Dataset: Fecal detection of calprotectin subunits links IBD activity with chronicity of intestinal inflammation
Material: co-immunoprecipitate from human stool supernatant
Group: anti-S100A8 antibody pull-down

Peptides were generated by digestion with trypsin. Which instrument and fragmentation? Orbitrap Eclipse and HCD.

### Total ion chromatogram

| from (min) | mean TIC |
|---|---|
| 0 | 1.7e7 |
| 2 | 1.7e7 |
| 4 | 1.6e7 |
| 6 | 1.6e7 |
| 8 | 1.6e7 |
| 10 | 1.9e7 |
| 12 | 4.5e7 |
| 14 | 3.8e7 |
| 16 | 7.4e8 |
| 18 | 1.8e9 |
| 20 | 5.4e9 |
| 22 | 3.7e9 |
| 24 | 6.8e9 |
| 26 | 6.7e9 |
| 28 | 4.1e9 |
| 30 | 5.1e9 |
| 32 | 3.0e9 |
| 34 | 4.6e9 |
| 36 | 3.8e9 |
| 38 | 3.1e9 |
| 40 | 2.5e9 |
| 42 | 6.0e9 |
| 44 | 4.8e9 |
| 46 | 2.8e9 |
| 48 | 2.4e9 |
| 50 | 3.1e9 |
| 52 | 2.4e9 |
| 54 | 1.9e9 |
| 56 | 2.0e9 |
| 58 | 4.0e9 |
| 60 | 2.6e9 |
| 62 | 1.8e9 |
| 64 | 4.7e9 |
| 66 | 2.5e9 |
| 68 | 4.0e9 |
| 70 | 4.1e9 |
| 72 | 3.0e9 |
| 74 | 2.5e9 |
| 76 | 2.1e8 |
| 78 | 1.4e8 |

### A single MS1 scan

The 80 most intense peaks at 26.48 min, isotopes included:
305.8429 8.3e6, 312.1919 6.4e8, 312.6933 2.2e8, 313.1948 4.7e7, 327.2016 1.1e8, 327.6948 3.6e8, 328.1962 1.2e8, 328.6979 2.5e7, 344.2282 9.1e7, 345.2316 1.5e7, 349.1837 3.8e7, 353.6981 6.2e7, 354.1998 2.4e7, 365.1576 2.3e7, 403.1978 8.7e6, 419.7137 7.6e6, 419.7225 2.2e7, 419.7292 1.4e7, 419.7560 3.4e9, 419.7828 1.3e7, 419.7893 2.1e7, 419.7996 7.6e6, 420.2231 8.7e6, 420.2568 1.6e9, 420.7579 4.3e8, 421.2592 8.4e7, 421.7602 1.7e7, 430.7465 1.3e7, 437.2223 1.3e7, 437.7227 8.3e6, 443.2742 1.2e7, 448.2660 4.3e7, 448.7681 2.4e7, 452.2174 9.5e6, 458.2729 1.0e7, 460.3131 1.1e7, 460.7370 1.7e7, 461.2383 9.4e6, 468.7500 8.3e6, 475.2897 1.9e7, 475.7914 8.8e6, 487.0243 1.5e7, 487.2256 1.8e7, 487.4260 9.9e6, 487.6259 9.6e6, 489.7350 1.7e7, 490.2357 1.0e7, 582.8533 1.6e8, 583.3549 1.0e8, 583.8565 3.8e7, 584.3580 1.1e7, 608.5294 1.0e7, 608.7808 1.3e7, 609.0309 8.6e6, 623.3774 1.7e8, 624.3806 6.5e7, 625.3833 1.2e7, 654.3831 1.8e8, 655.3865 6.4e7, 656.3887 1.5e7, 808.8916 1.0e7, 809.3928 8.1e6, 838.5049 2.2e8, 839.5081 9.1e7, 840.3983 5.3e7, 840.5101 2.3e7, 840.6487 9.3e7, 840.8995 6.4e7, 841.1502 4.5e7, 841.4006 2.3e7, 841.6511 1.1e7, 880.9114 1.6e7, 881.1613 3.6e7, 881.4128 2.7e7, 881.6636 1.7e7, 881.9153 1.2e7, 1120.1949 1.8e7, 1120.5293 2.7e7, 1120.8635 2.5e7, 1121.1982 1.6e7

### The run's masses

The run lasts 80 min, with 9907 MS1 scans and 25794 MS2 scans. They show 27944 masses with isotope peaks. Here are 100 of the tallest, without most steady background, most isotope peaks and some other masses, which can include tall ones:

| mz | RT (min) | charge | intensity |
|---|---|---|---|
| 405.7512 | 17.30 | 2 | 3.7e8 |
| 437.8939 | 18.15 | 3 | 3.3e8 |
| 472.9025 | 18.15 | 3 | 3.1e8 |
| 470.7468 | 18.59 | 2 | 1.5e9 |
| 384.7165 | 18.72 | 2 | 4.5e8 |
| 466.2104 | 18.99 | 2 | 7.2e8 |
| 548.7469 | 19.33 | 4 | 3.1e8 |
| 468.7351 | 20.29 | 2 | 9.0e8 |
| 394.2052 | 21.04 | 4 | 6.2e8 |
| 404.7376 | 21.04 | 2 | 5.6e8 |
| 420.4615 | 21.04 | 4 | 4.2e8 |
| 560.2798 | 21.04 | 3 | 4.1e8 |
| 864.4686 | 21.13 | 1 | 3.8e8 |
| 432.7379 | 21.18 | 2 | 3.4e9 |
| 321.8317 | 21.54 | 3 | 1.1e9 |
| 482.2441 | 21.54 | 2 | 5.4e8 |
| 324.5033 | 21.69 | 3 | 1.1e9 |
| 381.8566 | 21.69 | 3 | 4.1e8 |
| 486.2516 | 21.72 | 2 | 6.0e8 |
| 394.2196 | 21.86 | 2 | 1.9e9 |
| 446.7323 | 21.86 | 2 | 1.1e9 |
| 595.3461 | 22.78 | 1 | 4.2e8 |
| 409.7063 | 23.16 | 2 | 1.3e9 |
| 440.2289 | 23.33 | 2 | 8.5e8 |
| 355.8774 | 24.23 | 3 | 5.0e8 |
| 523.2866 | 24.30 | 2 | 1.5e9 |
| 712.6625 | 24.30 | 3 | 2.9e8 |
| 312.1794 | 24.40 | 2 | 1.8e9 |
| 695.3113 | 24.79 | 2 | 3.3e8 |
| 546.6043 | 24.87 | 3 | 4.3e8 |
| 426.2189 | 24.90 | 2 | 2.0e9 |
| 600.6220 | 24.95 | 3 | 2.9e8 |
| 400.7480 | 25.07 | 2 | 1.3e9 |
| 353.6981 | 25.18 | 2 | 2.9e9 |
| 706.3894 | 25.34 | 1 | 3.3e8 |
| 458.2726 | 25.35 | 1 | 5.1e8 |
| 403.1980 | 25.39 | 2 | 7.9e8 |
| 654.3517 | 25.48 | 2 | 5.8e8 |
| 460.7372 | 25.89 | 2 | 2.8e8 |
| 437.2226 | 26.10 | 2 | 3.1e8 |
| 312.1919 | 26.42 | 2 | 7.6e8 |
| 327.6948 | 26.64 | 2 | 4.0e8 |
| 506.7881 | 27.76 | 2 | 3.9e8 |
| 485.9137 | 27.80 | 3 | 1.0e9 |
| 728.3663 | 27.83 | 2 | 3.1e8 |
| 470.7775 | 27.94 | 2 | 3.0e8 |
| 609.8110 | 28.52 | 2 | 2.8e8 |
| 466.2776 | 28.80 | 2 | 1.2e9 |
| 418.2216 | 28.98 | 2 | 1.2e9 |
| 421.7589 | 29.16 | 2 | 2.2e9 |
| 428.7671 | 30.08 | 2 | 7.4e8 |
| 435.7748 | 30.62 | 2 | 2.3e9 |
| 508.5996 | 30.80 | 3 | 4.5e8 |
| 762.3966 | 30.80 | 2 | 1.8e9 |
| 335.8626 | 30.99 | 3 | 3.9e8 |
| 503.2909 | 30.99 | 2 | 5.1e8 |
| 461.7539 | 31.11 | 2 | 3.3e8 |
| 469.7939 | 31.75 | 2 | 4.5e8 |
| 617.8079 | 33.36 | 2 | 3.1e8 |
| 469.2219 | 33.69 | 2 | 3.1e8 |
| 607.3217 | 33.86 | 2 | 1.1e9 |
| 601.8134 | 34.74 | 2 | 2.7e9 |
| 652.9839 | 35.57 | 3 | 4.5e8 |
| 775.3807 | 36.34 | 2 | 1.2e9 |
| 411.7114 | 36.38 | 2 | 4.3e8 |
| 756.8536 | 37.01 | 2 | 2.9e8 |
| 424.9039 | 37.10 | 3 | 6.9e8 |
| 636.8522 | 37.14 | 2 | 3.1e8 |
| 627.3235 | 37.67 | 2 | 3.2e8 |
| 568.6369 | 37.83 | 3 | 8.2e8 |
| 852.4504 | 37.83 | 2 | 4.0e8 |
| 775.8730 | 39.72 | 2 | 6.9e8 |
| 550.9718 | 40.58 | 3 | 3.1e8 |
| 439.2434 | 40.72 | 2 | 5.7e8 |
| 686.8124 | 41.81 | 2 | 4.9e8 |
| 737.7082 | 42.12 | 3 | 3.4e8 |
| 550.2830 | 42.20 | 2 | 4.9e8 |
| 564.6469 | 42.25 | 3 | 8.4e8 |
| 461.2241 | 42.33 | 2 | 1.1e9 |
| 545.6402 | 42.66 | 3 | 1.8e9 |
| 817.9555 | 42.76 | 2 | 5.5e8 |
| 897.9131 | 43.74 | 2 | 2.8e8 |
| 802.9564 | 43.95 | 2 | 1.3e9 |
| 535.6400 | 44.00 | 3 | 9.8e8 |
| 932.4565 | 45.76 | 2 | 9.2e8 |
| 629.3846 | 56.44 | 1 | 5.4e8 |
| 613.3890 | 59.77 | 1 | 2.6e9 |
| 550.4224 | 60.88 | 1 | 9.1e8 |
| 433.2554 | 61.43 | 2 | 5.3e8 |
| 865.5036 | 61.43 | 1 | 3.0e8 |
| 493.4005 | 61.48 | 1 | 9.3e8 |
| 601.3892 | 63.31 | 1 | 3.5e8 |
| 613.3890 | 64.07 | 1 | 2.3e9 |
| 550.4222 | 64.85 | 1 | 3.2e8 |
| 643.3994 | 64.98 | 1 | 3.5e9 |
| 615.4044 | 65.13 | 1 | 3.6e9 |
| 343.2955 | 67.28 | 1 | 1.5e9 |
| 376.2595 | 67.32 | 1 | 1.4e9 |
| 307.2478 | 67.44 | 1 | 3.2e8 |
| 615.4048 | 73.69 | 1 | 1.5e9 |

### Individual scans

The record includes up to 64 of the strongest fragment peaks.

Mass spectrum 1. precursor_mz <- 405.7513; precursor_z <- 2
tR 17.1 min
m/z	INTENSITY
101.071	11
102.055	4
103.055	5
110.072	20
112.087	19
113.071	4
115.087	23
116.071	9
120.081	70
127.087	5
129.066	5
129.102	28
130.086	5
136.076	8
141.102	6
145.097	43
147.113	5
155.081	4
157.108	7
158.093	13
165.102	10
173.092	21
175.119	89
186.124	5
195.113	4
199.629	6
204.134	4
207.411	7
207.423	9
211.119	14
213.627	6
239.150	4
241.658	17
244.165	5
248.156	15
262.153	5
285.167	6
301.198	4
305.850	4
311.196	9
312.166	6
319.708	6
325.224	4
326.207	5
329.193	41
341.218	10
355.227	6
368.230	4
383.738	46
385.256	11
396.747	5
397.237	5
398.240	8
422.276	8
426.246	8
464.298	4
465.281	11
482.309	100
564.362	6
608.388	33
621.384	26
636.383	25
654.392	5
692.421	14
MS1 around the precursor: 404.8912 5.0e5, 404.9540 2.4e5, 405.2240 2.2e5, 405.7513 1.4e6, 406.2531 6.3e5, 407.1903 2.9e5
Peak annotations:
ion	m/z
imm R-NH3	112.09
a2	145.10
b2-H2O	155.08
y1-H2O	157.11
y1-NH3	158.09
b2	173.09
y1	175.12
internal PP	195.11
b4++	213.63
y4++	241.66
b5++	262.15
a3	301.20
y5-NH3++	311.20
b3-NH3	312.17
y5++	319.71
b3	329.19
y6++	355.23
y3-NH3	368.23
y3	385.26
p-H2O++	396.75
p-NH3++	397.24
b4	426.25
y4-H2O	464.30
y4-NH3	465.28
y4	482.31
a6	608.39
y5-NH3	621.38
b6	636.38
y6-NH3	692.42
Peptide call: TARPPLR
Confidence: almost certain

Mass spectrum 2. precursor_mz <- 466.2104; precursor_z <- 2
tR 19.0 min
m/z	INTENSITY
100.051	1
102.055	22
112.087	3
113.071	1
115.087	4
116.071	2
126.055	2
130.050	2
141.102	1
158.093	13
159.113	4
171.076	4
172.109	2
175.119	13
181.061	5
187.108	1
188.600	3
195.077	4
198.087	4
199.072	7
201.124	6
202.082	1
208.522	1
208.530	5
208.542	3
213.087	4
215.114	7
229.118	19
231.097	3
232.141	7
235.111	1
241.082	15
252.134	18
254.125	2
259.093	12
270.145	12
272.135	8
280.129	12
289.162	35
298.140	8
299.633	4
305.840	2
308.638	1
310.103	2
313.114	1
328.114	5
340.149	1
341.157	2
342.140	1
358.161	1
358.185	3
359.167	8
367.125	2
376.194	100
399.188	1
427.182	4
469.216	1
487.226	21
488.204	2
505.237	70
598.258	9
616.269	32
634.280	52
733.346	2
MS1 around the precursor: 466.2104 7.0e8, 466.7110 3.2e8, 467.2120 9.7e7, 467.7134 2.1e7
Peak annotations:
ion	m/z
imm E	102.06
imm R-NH3	112.09
y1-NH3	158.09
internal SV-CO	159.11
a2	171.08
y1	175.12
b2-H2O	181.06
internal SV	187.11
y4++	188.60
b2	199.07
internal VE-CO	201.12
internal SGG	202.08
y2-NH3	215.11
internal VE	229.12
internal EE-CO	231.10
y2	232.14
internal EE-H2O	241.08
internal EE	259.09
a3	270.15
y3-NH3	272.14
b3-H2O	280.13
y3	289.16
b3	298.14
y6-H2O++	308.64
internal VEE-H2O	340.15
internal VEE	358.16
y4-H2O	358.19
y4-NH3	359.17
y4	376.19
a4	399.19
b4	427.18
y5-H2O	487.23
y5	505.24
y6-H2O	616.27
y6	634.28
y7	733.35
Peptide call: [Gln->pyro-Glu]-QSVEESGGR
Confidence: almost certain

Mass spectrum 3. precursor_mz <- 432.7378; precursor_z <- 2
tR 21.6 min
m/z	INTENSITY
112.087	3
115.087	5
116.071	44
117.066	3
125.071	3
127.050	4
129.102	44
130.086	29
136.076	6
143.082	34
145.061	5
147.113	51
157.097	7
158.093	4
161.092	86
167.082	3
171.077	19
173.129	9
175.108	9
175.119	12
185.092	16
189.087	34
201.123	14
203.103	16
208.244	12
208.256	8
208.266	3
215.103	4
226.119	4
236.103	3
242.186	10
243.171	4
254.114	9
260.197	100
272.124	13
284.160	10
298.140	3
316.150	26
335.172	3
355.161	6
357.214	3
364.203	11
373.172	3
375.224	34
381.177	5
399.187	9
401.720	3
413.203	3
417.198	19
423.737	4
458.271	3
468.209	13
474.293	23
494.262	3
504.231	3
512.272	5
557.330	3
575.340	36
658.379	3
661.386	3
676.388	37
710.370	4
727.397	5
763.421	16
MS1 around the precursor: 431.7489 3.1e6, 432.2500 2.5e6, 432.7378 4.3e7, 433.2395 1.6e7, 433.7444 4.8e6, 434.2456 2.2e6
Peak annotations:
ion	m/z
y1-H2O	129.10
y1-NH3	130.09
y1	147.11
a2	161.09
b2-H2O	171.08
internal TV-CO	173.13
internal TT-CO	175.11
internal TT-H2O	185.09
b2	189.09
internal TV	201.12
internal TT	203.10
internal VD	215.10
y2-H2O	242.19
y2-NH3	243.17
y2	260.20
b3-H2O	272.12
internal TVD-H2O	298.14
internal TVD	316.15
y3-H2O	357.21
b4-H2O	373.17
y3	375.22
internal TTVD	417.20
p-H2O++	423.74
y4	474.29
y5-H2O	557.33
y5	575.34
y6-H2O	658.38
y6	676.39
y7	763.42
Peptide call: TSTTVDLK
Confidence: almost certain

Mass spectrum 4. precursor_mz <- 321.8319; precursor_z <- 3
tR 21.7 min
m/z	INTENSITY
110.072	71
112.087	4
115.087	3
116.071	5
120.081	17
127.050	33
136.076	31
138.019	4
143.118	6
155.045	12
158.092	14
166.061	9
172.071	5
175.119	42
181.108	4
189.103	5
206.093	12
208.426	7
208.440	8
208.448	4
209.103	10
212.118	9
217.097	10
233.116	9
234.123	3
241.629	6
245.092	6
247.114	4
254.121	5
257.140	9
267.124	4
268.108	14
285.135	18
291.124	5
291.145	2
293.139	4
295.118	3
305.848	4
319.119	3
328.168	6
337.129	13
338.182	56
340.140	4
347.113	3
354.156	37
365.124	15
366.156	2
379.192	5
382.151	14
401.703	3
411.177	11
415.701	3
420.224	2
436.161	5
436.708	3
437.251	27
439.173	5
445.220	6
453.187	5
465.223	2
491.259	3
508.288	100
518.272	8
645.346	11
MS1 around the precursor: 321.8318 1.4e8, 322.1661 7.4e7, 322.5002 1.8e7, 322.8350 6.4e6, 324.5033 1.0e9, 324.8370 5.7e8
Peak annotations:
ion	m/z
imm H	110.07
imm R-NH3	112.09
imm F	120.08
imm Y	136.08
b2-NH3	155.05
y1-NH3	158.09
b2	172.07
y1	175.12
internal HA-CO	181.11
internal HA	209.10
internal FH-CO	257.14
internal FH	285.14
a3	291.15
y2	338.18
y3-NH3	420.22
y3	437.25
b4-NH3	439.17
y7-NH3++	445.22
y4-NH3	491.26
y4	508.29
y5	645.35
Peptide call: GNFHAVYR
Confidence: almost certain
Source protein: Protein S100-A8 (S100A8, P05109)

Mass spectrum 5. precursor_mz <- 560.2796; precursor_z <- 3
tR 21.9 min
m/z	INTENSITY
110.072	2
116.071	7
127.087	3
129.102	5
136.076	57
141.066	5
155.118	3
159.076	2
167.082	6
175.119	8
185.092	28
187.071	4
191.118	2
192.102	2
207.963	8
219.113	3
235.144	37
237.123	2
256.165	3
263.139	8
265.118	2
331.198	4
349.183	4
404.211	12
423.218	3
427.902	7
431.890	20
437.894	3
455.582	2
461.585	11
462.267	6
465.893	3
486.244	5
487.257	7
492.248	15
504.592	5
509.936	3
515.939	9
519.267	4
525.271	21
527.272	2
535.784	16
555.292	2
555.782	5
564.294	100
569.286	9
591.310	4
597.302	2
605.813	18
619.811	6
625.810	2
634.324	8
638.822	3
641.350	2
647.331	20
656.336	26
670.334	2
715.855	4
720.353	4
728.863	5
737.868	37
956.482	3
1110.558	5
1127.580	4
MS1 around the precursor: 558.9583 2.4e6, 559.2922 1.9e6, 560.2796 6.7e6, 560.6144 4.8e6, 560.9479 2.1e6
Peak annotations:
ion	m/z
imm Y	136.08
y1	175.12
a2	235.14
internal YT-CO	237.12
b2	263.14
internal YT	265.12
y3	349.18
y4	462.27
y8++	487.26
y9-NH3++	527.27
y9++	535.78
y10-H2O++	555.29
y10-NH3++	555.78
y10++	564.29
y5	591.31
y6	720.35
y8-NH3	956.48
y10-NH3	1110.56
y10	1127.58
Peptide call: VYTM[Carbamidomethyl]GPPREELSSR
Confidence: about even
Other possibilities: [Carbamidomethyl]-VYTMGPPREELSSR (less likely)
The peaks do not settle the modification site.

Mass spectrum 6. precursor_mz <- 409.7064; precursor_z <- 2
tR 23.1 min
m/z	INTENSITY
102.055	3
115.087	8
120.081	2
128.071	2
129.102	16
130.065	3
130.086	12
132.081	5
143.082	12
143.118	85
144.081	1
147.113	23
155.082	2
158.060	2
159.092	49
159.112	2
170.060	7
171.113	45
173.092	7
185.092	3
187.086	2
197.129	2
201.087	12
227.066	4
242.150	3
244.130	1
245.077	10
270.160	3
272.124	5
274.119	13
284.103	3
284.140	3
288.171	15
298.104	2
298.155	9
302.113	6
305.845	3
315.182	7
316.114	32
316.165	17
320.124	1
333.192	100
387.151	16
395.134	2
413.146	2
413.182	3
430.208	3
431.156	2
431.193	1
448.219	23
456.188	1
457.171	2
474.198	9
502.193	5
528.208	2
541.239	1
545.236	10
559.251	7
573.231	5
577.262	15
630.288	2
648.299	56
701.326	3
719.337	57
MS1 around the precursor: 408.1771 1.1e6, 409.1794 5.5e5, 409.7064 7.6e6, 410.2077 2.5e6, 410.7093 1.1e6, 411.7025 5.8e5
Peak annotations:
ion	m/z
imm E	102.06
internal AA-CO	115.09
y1-H2O	129.10
y1-NH3	130.09
internal AA	143.08
a2	143.12
y1	147.11
imm W	159.09
b2	171.11
internal AE-CO	173.09
internal AE	201.09
internal ED-H2O	227.07
b3	242.15
internal ED	245.08
internal AAE	272.12
internal DW-CO	274.12
internal AED-H2O	298.10
internal DW	302.11
y2-H2O	315.18
internal AED	316.11
y2-NH3	316.17
y2	333.19
internal AAED	387.15
internal EDW-H2O	413.15
y3-H2O	430.21
internal EDW	431.16
y3-NH3	431.19
y3	448.22
internal AEDW	502.19
y4-H2O	559.25
y4	577.26
y5-H2O	630.29
y5	648.30
y6-H2O	701.33
y6	719.34
Peptide call: VAAEDWK
Confidence: almost certain
Source protein: Immunoglobulin alpha-2 heavy chain (P0DOX2) (or a close relative)

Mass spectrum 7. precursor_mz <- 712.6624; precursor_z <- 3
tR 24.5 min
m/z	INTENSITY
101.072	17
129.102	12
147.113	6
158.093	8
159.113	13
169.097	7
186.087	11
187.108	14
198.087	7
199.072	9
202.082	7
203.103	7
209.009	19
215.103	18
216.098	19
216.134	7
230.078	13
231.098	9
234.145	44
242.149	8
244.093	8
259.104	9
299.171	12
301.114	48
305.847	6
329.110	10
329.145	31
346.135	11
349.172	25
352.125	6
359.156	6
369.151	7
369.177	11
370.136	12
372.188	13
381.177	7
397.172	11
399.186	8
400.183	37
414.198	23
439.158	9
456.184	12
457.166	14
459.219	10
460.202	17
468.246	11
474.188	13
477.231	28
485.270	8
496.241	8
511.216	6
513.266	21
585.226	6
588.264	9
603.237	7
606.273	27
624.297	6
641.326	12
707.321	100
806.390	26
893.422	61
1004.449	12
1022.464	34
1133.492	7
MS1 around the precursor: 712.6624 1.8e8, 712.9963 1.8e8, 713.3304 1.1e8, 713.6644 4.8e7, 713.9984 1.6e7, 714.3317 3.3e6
Peak annotations:
ion	m/z
imm Q	101.07
y1-H2O	129.10
y1	147.11
internal NA-CO	158.09
internal NA	186.09
a2	187.11
internal QS-H2O	198.09
internal NS	202.08
internal TE-CO	203.10
b2	215.10
internal QS	216.10
y2-H2O	216.13
internal DN	230.08
internal TE	231.10
y2	234.15
internal LQ	242.15
internal QD	244.09
internal SGN	259.10
internal NAL	299.17
internal DNA	301.11
b3	329.15
internal SGNS	346.14
y3	349.17
internal TEQ	359.16
a4	372.19
b4	400.18
internal DNAL	414.20
y4-H2O	459.22
y4-NH3	460.20
y4	477.23
a5	485.27
b5-NH3	496.24
b5	513.27
y5-H2O	588.26
y5	606.27
b6-NH3	624.30
b6	641.33
y6	707.32
y7	806.39
y8	893.42
y9-H2O	1004.45
y9	1022.46
y10-NH3	1133.49
Peptide call: VDNALQSGNSQESVTEQDSK
Confidence: almost certain
Source protein: Immunoglobulin kappa light chain (P0DOX7) (or a close relative)

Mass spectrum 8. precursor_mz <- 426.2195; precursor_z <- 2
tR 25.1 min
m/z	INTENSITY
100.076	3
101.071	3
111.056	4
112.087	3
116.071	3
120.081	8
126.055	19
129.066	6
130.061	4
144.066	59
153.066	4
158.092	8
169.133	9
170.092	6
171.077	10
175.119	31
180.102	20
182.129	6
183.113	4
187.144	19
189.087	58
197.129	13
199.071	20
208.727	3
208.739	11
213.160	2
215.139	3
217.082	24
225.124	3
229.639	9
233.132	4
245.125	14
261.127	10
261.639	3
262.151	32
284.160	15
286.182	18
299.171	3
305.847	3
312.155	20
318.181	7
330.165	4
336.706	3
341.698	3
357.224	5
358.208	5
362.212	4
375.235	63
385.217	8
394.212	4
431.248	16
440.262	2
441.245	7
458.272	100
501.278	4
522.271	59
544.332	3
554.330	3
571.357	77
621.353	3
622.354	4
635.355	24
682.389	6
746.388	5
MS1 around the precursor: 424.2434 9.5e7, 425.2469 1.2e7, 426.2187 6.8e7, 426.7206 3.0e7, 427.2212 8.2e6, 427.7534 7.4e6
Peak annotations:
ion	m/z
imm R-NH3	112.09
y1-NH3	158.09
y1	175.12
internal TL-CO	187.14
a2	189.09
internal TL-H2O	197.13
b2-H2O	199.07
internal TL	215.14
b2	217.08
y4-CH4SO++	229.64
internal LM[Oxidation]-CO	233.13
y2-NH3	245.13
internal LM[Oxidation]	261.13
y4++	261.64
y2	262.15
y5-CH4SO++	286.18
b3-H2O	312.16
y5++	318.18
b3	330.17
y3-H2O	357.22
y3-NH3	358.21
y3	375.24
y4-CH4SO	458.27
y4	522.27
y5-CH4SO	571.36
y5	635.36
Peptide call: DTLM[Oxidation]ISR
Confidence: almost certain

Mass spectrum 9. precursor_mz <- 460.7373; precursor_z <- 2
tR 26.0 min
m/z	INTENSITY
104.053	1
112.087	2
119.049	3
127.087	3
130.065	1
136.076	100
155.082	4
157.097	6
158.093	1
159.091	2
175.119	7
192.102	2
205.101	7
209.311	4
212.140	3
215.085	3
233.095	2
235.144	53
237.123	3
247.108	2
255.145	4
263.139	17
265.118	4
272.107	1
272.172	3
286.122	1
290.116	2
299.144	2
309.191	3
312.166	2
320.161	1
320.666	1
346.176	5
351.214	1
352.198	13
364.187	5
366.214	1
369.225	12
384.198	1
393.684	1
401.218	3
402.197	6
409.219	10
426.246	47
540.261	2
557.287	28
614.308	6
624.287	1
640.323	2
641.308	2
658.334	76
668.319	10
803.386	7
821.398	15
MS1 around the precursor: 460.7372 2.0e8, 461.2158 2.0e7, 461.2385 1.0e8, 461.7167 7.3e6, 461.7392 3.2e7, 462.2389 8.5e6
Peak annotations:
ion	m/z
imm M	104.05
imm R-NH3	112.09
internal GP-CO	127.09
imm Y	136.08
internal GP	155.08
y1-NH3	158.09
y1	175.12
internal TM-CO	205.10
internal TM-H2O	215.09
internal TM	233.10
a2	235.14
internal YT-CO	237.12
internal YT-H2O	247.11
y2-NH3	255.15
b2	263.14
internal YT	265.12
internal TMG-H2O	272.11
y2	272.17
internal MGP	286.12
internal TMG	290.12
y6-H2O++	320.67
b3-H2O	346.18
y3-H2O	351.21
y3-NH3	352.20
b3	364.19
y3	369.23
y7-H2O++	402.20
y4-NH3	409.22
y4	426.25
y5-NH3	540.26
y5	557.29
y6-H2O	640.32
y6-NH3	641.31
y6	658.33
y7-H2O	803.39
y7	821.40
Peptide call: VYTMGPPR
Confidence: almost certain

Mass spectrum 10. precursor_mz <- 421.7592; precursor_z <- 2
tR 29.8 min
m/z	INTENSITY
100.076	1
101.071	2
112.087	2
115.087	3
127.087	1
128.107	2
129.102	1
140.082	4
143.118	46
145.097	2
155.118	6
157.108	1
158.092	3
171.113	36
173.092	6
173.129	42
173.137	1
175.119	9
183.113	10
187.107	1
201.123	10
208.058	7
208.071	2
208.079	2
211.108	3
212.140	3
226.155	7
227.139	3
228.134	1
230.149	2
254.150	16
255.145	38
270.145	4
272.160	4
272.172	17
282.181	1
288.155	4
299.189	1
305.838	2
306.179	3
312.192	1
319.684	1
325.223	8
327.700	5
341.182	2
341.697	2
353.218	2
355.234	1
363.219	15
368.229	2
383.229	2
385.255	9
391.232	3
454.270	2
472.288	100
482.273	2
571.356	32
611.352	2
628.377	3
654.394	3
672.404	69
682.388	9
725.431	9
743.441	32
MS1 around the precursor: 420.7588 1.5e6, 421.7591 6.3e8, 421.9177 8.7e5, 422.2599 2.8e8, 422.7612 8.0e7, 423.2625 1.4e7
Peak annotations:
ion	m/z
imm R-NH3	112.09
a2	143.12
internal AT-CO	145.10
y1-H2O	157.11
y1-NH3	158.09
b2	171.11
internal AT	173.09
internal TV-CO	173.13
y1	175.12
internal TV-H2O	183.11
internal VS	187.11
internal TV	201.12
y4-NH3++	228.13
b3-H2O	254.15
y2-NH3	255.15
internal TVS-H2O	270.15
b3	272.16
y2	272.17
internal TVS	288.16
y6-H2O++	327.70
b4-H2O	353.22
y7-H2O++	363.22
y3-NH3	368.23
y3	385.26
y4	472.29
y6-H2O	654.39
y6	672.40
y7-H2O	725.43
y7	743.44
Peptide call: VATVSLPR
Confidence: almost certain
Source protein: Trypsin (P00761, Sus scrofa), a common contaminant

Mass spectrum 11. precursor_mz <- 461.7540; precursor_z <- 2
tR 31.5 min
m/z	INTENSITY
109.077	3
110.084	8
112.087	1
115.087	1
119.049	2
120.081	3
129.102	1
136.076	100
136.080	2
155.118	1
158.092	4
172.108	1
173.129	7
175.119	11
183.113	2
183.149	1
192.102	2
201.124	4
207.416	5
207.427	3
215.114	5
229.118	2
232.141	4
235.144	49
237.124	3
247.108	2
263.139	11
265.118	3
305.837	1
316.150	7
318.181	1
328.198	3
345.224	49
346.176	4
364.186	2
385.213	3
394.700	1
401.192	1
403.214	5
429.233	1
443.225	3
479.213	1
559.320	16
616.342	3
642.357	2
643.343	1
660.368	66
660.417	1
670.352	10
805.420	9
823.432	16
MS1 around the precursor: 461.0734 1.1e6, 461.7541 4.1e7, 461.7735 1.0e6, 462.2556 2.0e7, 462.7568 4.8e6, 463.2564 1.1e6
Peak annotations:
ion	m/z
imm R-NH3	112.09
imm Y	136.08
y1-NH3	158.09
internal TV-CO	173.13
y1	175.12
internal TV-H2O	183.11
internal TV	201.12
y2-NH3	215.11
internal DL	229.12
y2	232.14
a2	235.14
internal YT-CO	237.12
internal YT-H2O	247.11
b2	263.14
internal YT	265.12
internal TVD	316.15
y3-NH3	328.20
y3	345.22
b3-H2O	346.18
b3	364.19
y7-H2O++	403.21
internal TVDL	429.23
y4-NH3	443.23
internal YTVD	479.21
y5	559.32
y6-H2O	642.36
y6-NH3	643.34
y6	660.37
y7-H2O	805.42
y7	823.43
Peptide call: VYTVDLGR
Confidence: almost certain
Source protein: Polymeric immunoglobulin receptor (PIGR, P01833)

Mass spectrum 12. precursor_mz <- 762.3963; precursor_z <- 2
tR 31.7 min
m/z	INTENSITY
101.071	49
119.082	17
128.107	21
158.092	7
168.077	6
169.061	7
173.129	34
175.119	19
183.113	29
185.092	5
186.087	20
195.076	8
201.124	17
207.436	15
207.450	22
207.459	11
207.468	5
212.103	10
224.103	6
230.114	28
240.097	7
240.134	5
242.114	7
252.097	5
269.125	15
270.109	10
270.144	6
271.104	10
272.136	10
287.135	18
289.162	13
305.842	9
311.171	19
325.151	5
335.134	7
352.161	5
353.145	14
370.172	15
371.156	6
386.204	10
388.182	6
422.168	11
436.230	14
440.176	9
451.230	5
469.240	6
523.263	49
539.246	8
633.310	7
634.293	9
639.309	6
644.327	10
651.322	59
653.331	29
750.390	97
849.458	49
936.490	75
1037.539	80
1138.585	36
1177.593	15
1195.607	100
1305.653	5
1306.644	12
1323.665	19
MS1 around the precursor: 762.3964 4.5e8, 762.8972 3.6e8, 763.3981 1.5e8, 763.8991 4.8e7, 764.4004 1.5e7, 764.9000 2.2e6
Peak annotations:
ion	m/z
imm Q	101.07
y1-NH3	158.09
a2	173.13
y1	175.12
b2-H2O	183.11
internal QG	186.09
b2	201.12
internal TQ-H2O	212.10
internal TQ	230.11
internal TQG-H2O	269.13
y2-NH3	272.14
internal TQG	287.14
y2	289.16
b3-H2O	311.17
b4	386.20
internal TQGT	388.18
y3	436.23
b5-H2O	469.24
y4	523.26
y5-H2O	633.31
y5-NH3	634.29
y5	651.32
y12-H2O++	653.33
y6	750.39
y7	849.46
y8	936.49
y9	1037.54
y10	1138.59
y11-H2O	1177.59
y11	1195.61
y12-H2O	1305.65
y12-NH3	1306.64
y12	1323.67
Peptide call: VTQGTTSVVQSFNR
Confidence: almost certain

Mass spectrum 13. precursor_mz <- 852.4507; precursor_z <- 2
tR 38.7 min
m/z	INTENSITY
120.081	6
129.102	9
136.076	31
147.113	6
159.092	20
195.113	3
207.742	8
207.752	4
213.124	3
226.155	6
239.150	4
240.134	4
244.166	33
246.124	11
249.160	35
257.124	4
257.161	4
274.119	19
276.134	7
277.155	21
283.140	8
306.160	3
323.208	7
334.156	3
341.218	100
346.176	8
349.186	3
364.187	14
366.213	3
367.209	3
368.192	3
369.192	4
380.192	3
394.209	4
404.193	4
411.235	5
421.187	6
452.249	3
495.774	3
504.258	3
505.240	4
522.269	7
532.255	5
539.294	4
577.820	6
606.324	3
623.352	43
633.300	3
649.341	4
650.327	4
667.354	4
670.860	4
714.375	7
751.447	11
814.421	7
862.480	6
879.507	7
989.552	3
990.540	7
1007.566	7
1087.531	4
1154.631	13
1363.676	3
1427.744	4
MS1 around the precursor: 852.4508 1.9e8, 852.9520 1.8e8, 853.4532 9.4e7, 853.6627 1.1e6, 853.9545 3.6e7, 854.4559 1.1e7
Peak annotations:
ion	m/z
y1-H2O	129.10
imm Y	136.08
y1	147.11
imm W	159.09
internal PP	195.11
y2-H2O	226.16
y2	244.17
a2	249.16
internal QQ	257.12
internal QK	257.16
b2	277.16
internal PGQ	283.14
y3-H2O	323.21
y3	341.22
internal PGQP	380.19
internal QKPG	411.24
internal AWY	421.19
y4-NH3	452.25
y9-NH3++	495.77
y6-NH3	606.32
y6	623.35
y12++	714.38
y7	751.45
y8-NH3	862.48
y8	879.51
y9-NH3	990.54
y9	1007.57
b11	1363.68
y12	1427.74
Peptide call: YLAWYQQKPGQPPK
Confidence: almost certain
Source protein: Immunoglobulin kappa variable 4-1 (IGKV4-1, P06312)

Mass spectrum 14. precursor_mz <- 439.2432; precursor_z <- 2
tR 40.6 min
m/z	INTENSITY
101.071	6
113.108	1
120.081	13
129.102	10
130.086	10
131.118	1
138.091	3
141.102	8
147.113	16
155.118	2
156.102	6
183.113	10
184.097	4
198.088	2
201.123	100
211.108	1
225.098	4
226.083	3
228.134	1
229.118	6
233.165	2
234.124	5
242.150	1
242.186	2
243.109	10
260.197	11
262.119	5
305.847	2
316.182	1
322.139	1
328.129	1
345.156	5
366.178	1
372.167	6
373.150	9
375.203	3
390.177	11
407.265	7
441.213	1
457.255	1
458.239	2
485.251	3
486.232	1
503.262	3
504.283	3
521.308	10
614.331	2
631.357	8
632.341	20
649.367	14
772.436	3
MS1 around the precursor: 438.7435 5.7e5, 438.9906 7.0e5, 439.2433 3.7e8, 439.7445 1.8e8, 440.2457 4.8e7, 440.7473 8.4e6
Peak annotations:
ion	m/z
imm Q	101.07
imm F	120.08
y1-H2O	129.10
y1-NH3	130.09
y1	147.11
a2	201.12
b2-H2O	211.11
b2	229.12
internal NF-CO	234.12
internal LQ	242.15
y2-H2O	242.19
internal QN	243.11
y2	260.20
internal NF	262.12
internal NFL	375.20
internal QNF	390.18
y3	407.27
internal LQNF	503.26
y4-NH3	504.28
y4	521.31
y5-NH3	632.34
y5	649.37
Peptide call: DLQNFLK
Confidence: almost certain
Source protein: Protein S100-A9 (S100A9, P06702)

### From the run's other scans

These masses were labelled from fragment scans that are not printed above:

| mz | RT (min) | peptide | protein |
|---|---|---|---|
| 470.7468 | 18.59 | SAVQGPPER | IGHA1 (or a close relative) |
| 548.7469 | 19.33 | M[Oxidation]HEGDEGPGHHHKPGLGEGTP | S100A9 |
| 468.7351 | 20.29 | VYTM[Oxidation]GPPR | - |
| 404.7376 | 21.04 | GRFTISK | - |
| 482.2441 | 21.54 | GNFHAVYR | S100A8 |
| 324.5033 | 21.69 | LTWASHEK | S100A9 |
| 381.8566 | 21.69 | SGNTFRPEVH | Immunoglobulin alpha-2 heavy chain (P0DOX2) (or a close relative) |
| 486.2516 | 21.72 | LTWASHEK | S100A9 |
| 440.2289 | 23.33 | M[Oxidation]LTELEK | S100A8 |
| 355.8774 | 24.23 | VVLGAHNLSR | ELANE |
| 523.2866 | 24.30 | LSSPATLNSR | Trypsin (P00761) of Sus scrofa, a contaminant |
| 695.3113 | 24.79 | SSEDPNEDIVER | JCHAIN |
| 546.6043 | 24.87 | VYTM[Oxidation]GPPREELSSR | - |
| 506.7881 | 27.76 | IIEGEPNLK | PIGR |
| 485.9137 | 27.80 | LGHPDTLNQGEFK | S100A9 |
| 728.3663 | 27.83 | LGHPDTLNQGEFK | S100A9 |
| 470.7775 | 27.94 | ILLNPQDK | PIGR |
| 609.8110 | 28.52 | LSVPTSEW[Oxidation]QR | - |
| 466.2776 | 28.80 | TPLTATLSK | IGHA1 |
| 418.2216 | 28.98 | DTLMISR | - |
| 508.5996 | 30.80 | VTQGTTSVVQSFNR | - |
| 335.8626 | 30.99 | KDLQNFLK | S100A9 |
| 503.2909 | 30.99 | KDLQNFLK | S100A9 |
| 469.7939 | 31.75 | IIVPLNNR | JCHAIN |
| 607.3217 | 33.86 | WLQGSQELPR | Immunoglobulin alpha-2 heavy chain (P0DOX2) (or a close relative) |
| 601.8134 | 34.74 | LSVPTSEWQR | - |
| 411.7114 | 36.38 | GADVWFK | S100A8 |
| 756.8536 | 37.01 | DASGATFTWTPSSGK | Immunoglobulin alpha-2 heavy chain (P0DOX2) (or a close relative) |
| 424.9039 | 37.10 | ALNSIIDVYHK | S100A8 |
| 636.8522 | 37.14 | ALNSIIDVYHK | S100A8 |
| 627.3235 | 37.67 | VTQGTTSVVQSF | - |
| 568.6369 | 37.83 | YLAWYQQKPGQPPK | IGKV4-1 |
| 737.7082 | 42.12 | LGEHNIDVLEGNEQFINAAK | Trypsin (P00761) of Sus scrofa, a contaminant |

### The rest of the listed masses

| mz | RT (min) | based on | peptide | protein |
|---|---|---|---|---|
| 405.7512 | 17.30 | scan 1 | TARPPLR | - |
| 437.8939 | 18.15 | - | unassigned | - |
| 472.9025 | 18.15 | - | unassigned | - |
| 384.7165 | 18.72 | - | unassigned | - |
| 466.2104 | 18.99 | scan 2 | [Gln->pyro-Glu]-QSVEESGGR | - |
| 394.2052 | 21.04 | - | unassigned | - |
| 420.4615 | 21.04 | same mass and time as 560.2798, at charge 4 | VYTM[Carbamidomethyl]GPPREELSSR (uncertain) | - |
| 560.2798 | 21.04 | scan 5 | VYTM[Carbamidomethyl]GPPREELSSR (uncertain) | - |
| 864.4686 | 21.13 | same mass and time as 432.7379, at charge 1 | TSTTVDLK | - |
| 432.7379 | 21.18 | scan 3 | TSTTVDLK | - |
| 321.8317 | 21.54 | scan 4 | GNFHAVYR | S100A8 |
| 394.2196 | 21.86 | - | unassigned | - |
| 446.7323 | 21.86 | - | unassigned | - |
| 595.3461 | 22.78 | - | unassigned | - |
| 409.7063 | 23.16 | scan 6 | VAAEDWK | Immunoglobulin alpha-2 heavy chain (P0DOX2) (or a close relative) |
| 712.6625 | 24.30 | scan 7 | VDNALQSGNSQESVTEQDSK | Immunoglobulin kappa light chain (P0DOX7) (or a close relative) |
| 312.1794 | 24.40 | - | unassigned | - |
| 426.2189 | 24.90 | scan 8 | DTLM[Oxidation]ISR | - |
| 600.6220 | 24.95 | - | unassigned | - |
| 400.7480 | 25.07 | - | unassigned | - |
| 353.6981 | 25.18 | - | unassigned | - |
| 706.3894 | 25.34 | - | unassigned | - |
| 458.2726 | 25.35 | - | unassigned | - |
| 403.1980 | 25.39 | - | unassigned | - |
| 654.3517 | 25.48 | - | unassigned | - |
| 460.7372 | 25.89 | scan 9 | VYTMGPPR | - |
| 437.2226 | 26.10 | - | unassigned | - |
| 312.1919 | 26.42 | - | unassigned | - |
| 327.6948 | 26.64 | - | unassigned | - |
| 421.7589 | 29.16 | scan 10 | VATVSLPR | Trypsin (P00761) of Sus scrofa, a contaminant |
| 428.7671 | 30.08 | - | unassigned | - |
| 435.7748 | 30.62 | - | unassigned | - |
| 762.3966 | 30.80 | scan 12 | VTQGTTSVVQSFNR | - |
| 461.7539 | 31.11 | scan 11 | VYTVDLGR | PIGR |
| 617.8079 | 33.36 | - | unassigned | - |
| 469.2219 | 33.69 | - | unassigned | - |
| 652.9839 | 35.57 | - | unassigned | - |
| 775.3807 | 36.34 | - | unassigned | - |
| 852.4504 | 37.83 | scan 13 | YLAWYQQKPGQPPK | IGKV4-1 |
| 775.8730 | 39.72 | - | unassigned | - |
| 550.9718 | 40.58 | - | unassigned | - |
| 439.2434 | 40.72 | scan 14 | DLQNFLK | S100A9 |
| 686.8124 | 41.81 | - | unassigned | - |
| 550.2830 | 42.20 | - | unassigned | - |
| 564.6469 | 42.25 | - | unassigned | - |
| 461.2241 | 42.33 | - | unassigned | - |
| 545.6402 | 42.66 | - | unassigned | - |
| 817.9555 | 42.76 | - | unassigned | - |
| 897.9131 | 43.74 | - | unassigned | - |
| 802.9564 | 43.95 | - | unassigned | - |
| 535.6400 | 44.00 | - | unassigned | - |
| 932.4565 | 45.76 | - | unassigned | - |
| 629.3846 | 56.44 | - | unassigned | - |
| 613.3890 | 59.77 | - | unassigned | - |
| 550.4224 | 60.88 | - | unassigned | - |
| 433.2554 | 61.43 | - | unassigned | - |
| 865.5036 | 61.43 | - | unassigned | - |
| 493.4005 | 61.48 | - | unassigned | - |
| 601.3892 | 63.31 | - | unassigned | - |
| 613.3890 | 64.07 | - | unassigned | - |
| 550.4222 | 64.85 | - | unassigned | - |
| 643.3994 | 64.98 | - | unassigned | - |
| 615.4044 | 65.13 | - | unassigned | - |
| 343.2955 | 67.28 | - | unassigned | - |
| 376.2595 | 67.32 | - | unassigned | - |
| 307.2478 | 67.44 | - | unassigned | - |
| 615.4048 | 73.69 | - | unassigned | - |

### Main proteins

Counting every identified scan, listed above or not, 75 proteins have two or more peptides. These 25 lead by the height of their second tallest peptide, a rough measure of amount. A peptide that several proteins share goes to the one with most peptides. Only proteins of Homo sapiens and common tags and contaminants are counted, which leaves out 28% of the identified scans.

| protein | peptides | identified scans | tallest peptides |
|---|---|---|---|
| Trypsin (P00761, Sus scrofa), a common contaminant | 10 | 121 | 2.2e9 1.5e9 3.4e8 |
| Immunoglobulin heavy constant alpha 1 (IGHA1, P01876) | 8 | 99 | 1.5e9 1.2e9 2.6e8 |
| Immunoglobulin alpha-2 heavy chain (P0DOX2) | 33 | 171 | 1.3e9 1.1e9 1.0e9 |
| Protein S100-A9 (S100A9, P06702) | 31 | 316 | 1.1e9 1.0e9 5.7e8 |
| Protein S100-A8 (S100A8, P05109) | 20 | 136 | 1.1e9 8.5e8 6.9e8 |
| Polymeric immunoglobulin receptor (PIGR, P01833) | 31 | 113 | 3.9e8 3.3e8 3.0e8 |
| Immunoglobulin J chain (JCHAIN, P01591) | 9 | 56 | 4.5e8 3.3e8 3.0e7 |
| Immunoglobulin kappa light chain (P0DOX7) | 25 | 230 | 2.9e8 2.2e8 9.5e7 |
| Immunoglobulin G-binding protein A (spa, P38507, Staphylococcus aureus), a common contaminant | 31 | 151 | 2.1e8 2.0e8 1.2e8 |
| Albumin (ALB, P02769, Bos taurus), a common contaminant | 34 | 133 | 1.9e8 1.8e8 1.6e8 |
| Probable non-functional immunoglobulin kappa variable 2D-24 (IGKV2D-24, A0A075B6R9) | 5 | 8 | 1.2e8 1.2e8 2.1e6 |
| Immunoglobulin kappa variable 3-20 (IGKV3-20, P01619) | 9 | 30 | 1.1e8 9.9e7 8.7e7 |
| Immunoglobulin lambda constant 2 (IGLC2, P0DOY2) (or a close relative) | 10 | 79 | 1.0e8 9.4e7 6.2e7 |
| Immunoglobulin heavy constant mu (IGHM, P01871) | 17 | 82 | 1.1e8 8.0e7 7.5e7 |
| Immunoglobulin kappa variable 4-1 (IGKV4-1, P06312) | 6 | 69 | 8.2e8 6.7e7 1.9e7 |
| Keratin, type II cytoskeletal 1 (KRT1, P04264), a common contaminant | 28 | 54 | 6.7e7 6.1e7 6.0e7 |
| Keratin, type I cytoskeletal 9 (KRT9, P35527), a common contaminant | 13 | 22 | 4.9e7 4.8e7 3.6e7 |
| Scavenger receptor cysteine-rich domain-containing protein DMBT1 (DMBT1, Q9UGM3) | 7 | 11 | 6.8e7 3.8e7 7.5e6 |
| Immunoglobulin heavy variable 3-74 (IGHV3-74, A0A0B4J1X5) | 3 | 8 | 8.8e7 3.6e7 7.8e6 |
| Immunoglobulin heavy variable 3-7 (IGHV3-7, P01780) | 3 | 7 | 3.8e7 3.6e7 2.1e7 |
| Keratin, type I cytoskeletal 10 (KRT10, P13645), a common contaminant | 17 | 27 | 5.2e7 3.5e7 2.4e7 |
| Immunoglobulin kappa variable 3D-11 (IGKV3D-11, A0A0A0MRZ8) (or a close relative) | 4 | 12 | 1.5e8 3.5e7 3.2e6 |
| Chymotrypsin-C (CTRC, Q99895) | 7 | 12 | 4.0e7 3.4e7 2.3e7 |
| Pancreatic secretory granule membrane major glycoprotein GP2 (GP2, P55259) | 4 | 18 | 3.3e7 3.1e7 1.2e7 |
| Immunoglobulin kappa variable 1-27 (IGKV1-27, A0A075B6S5) (or a close relative) | 6 | 14 | 3.1e7 2.7e7 9.0e6 |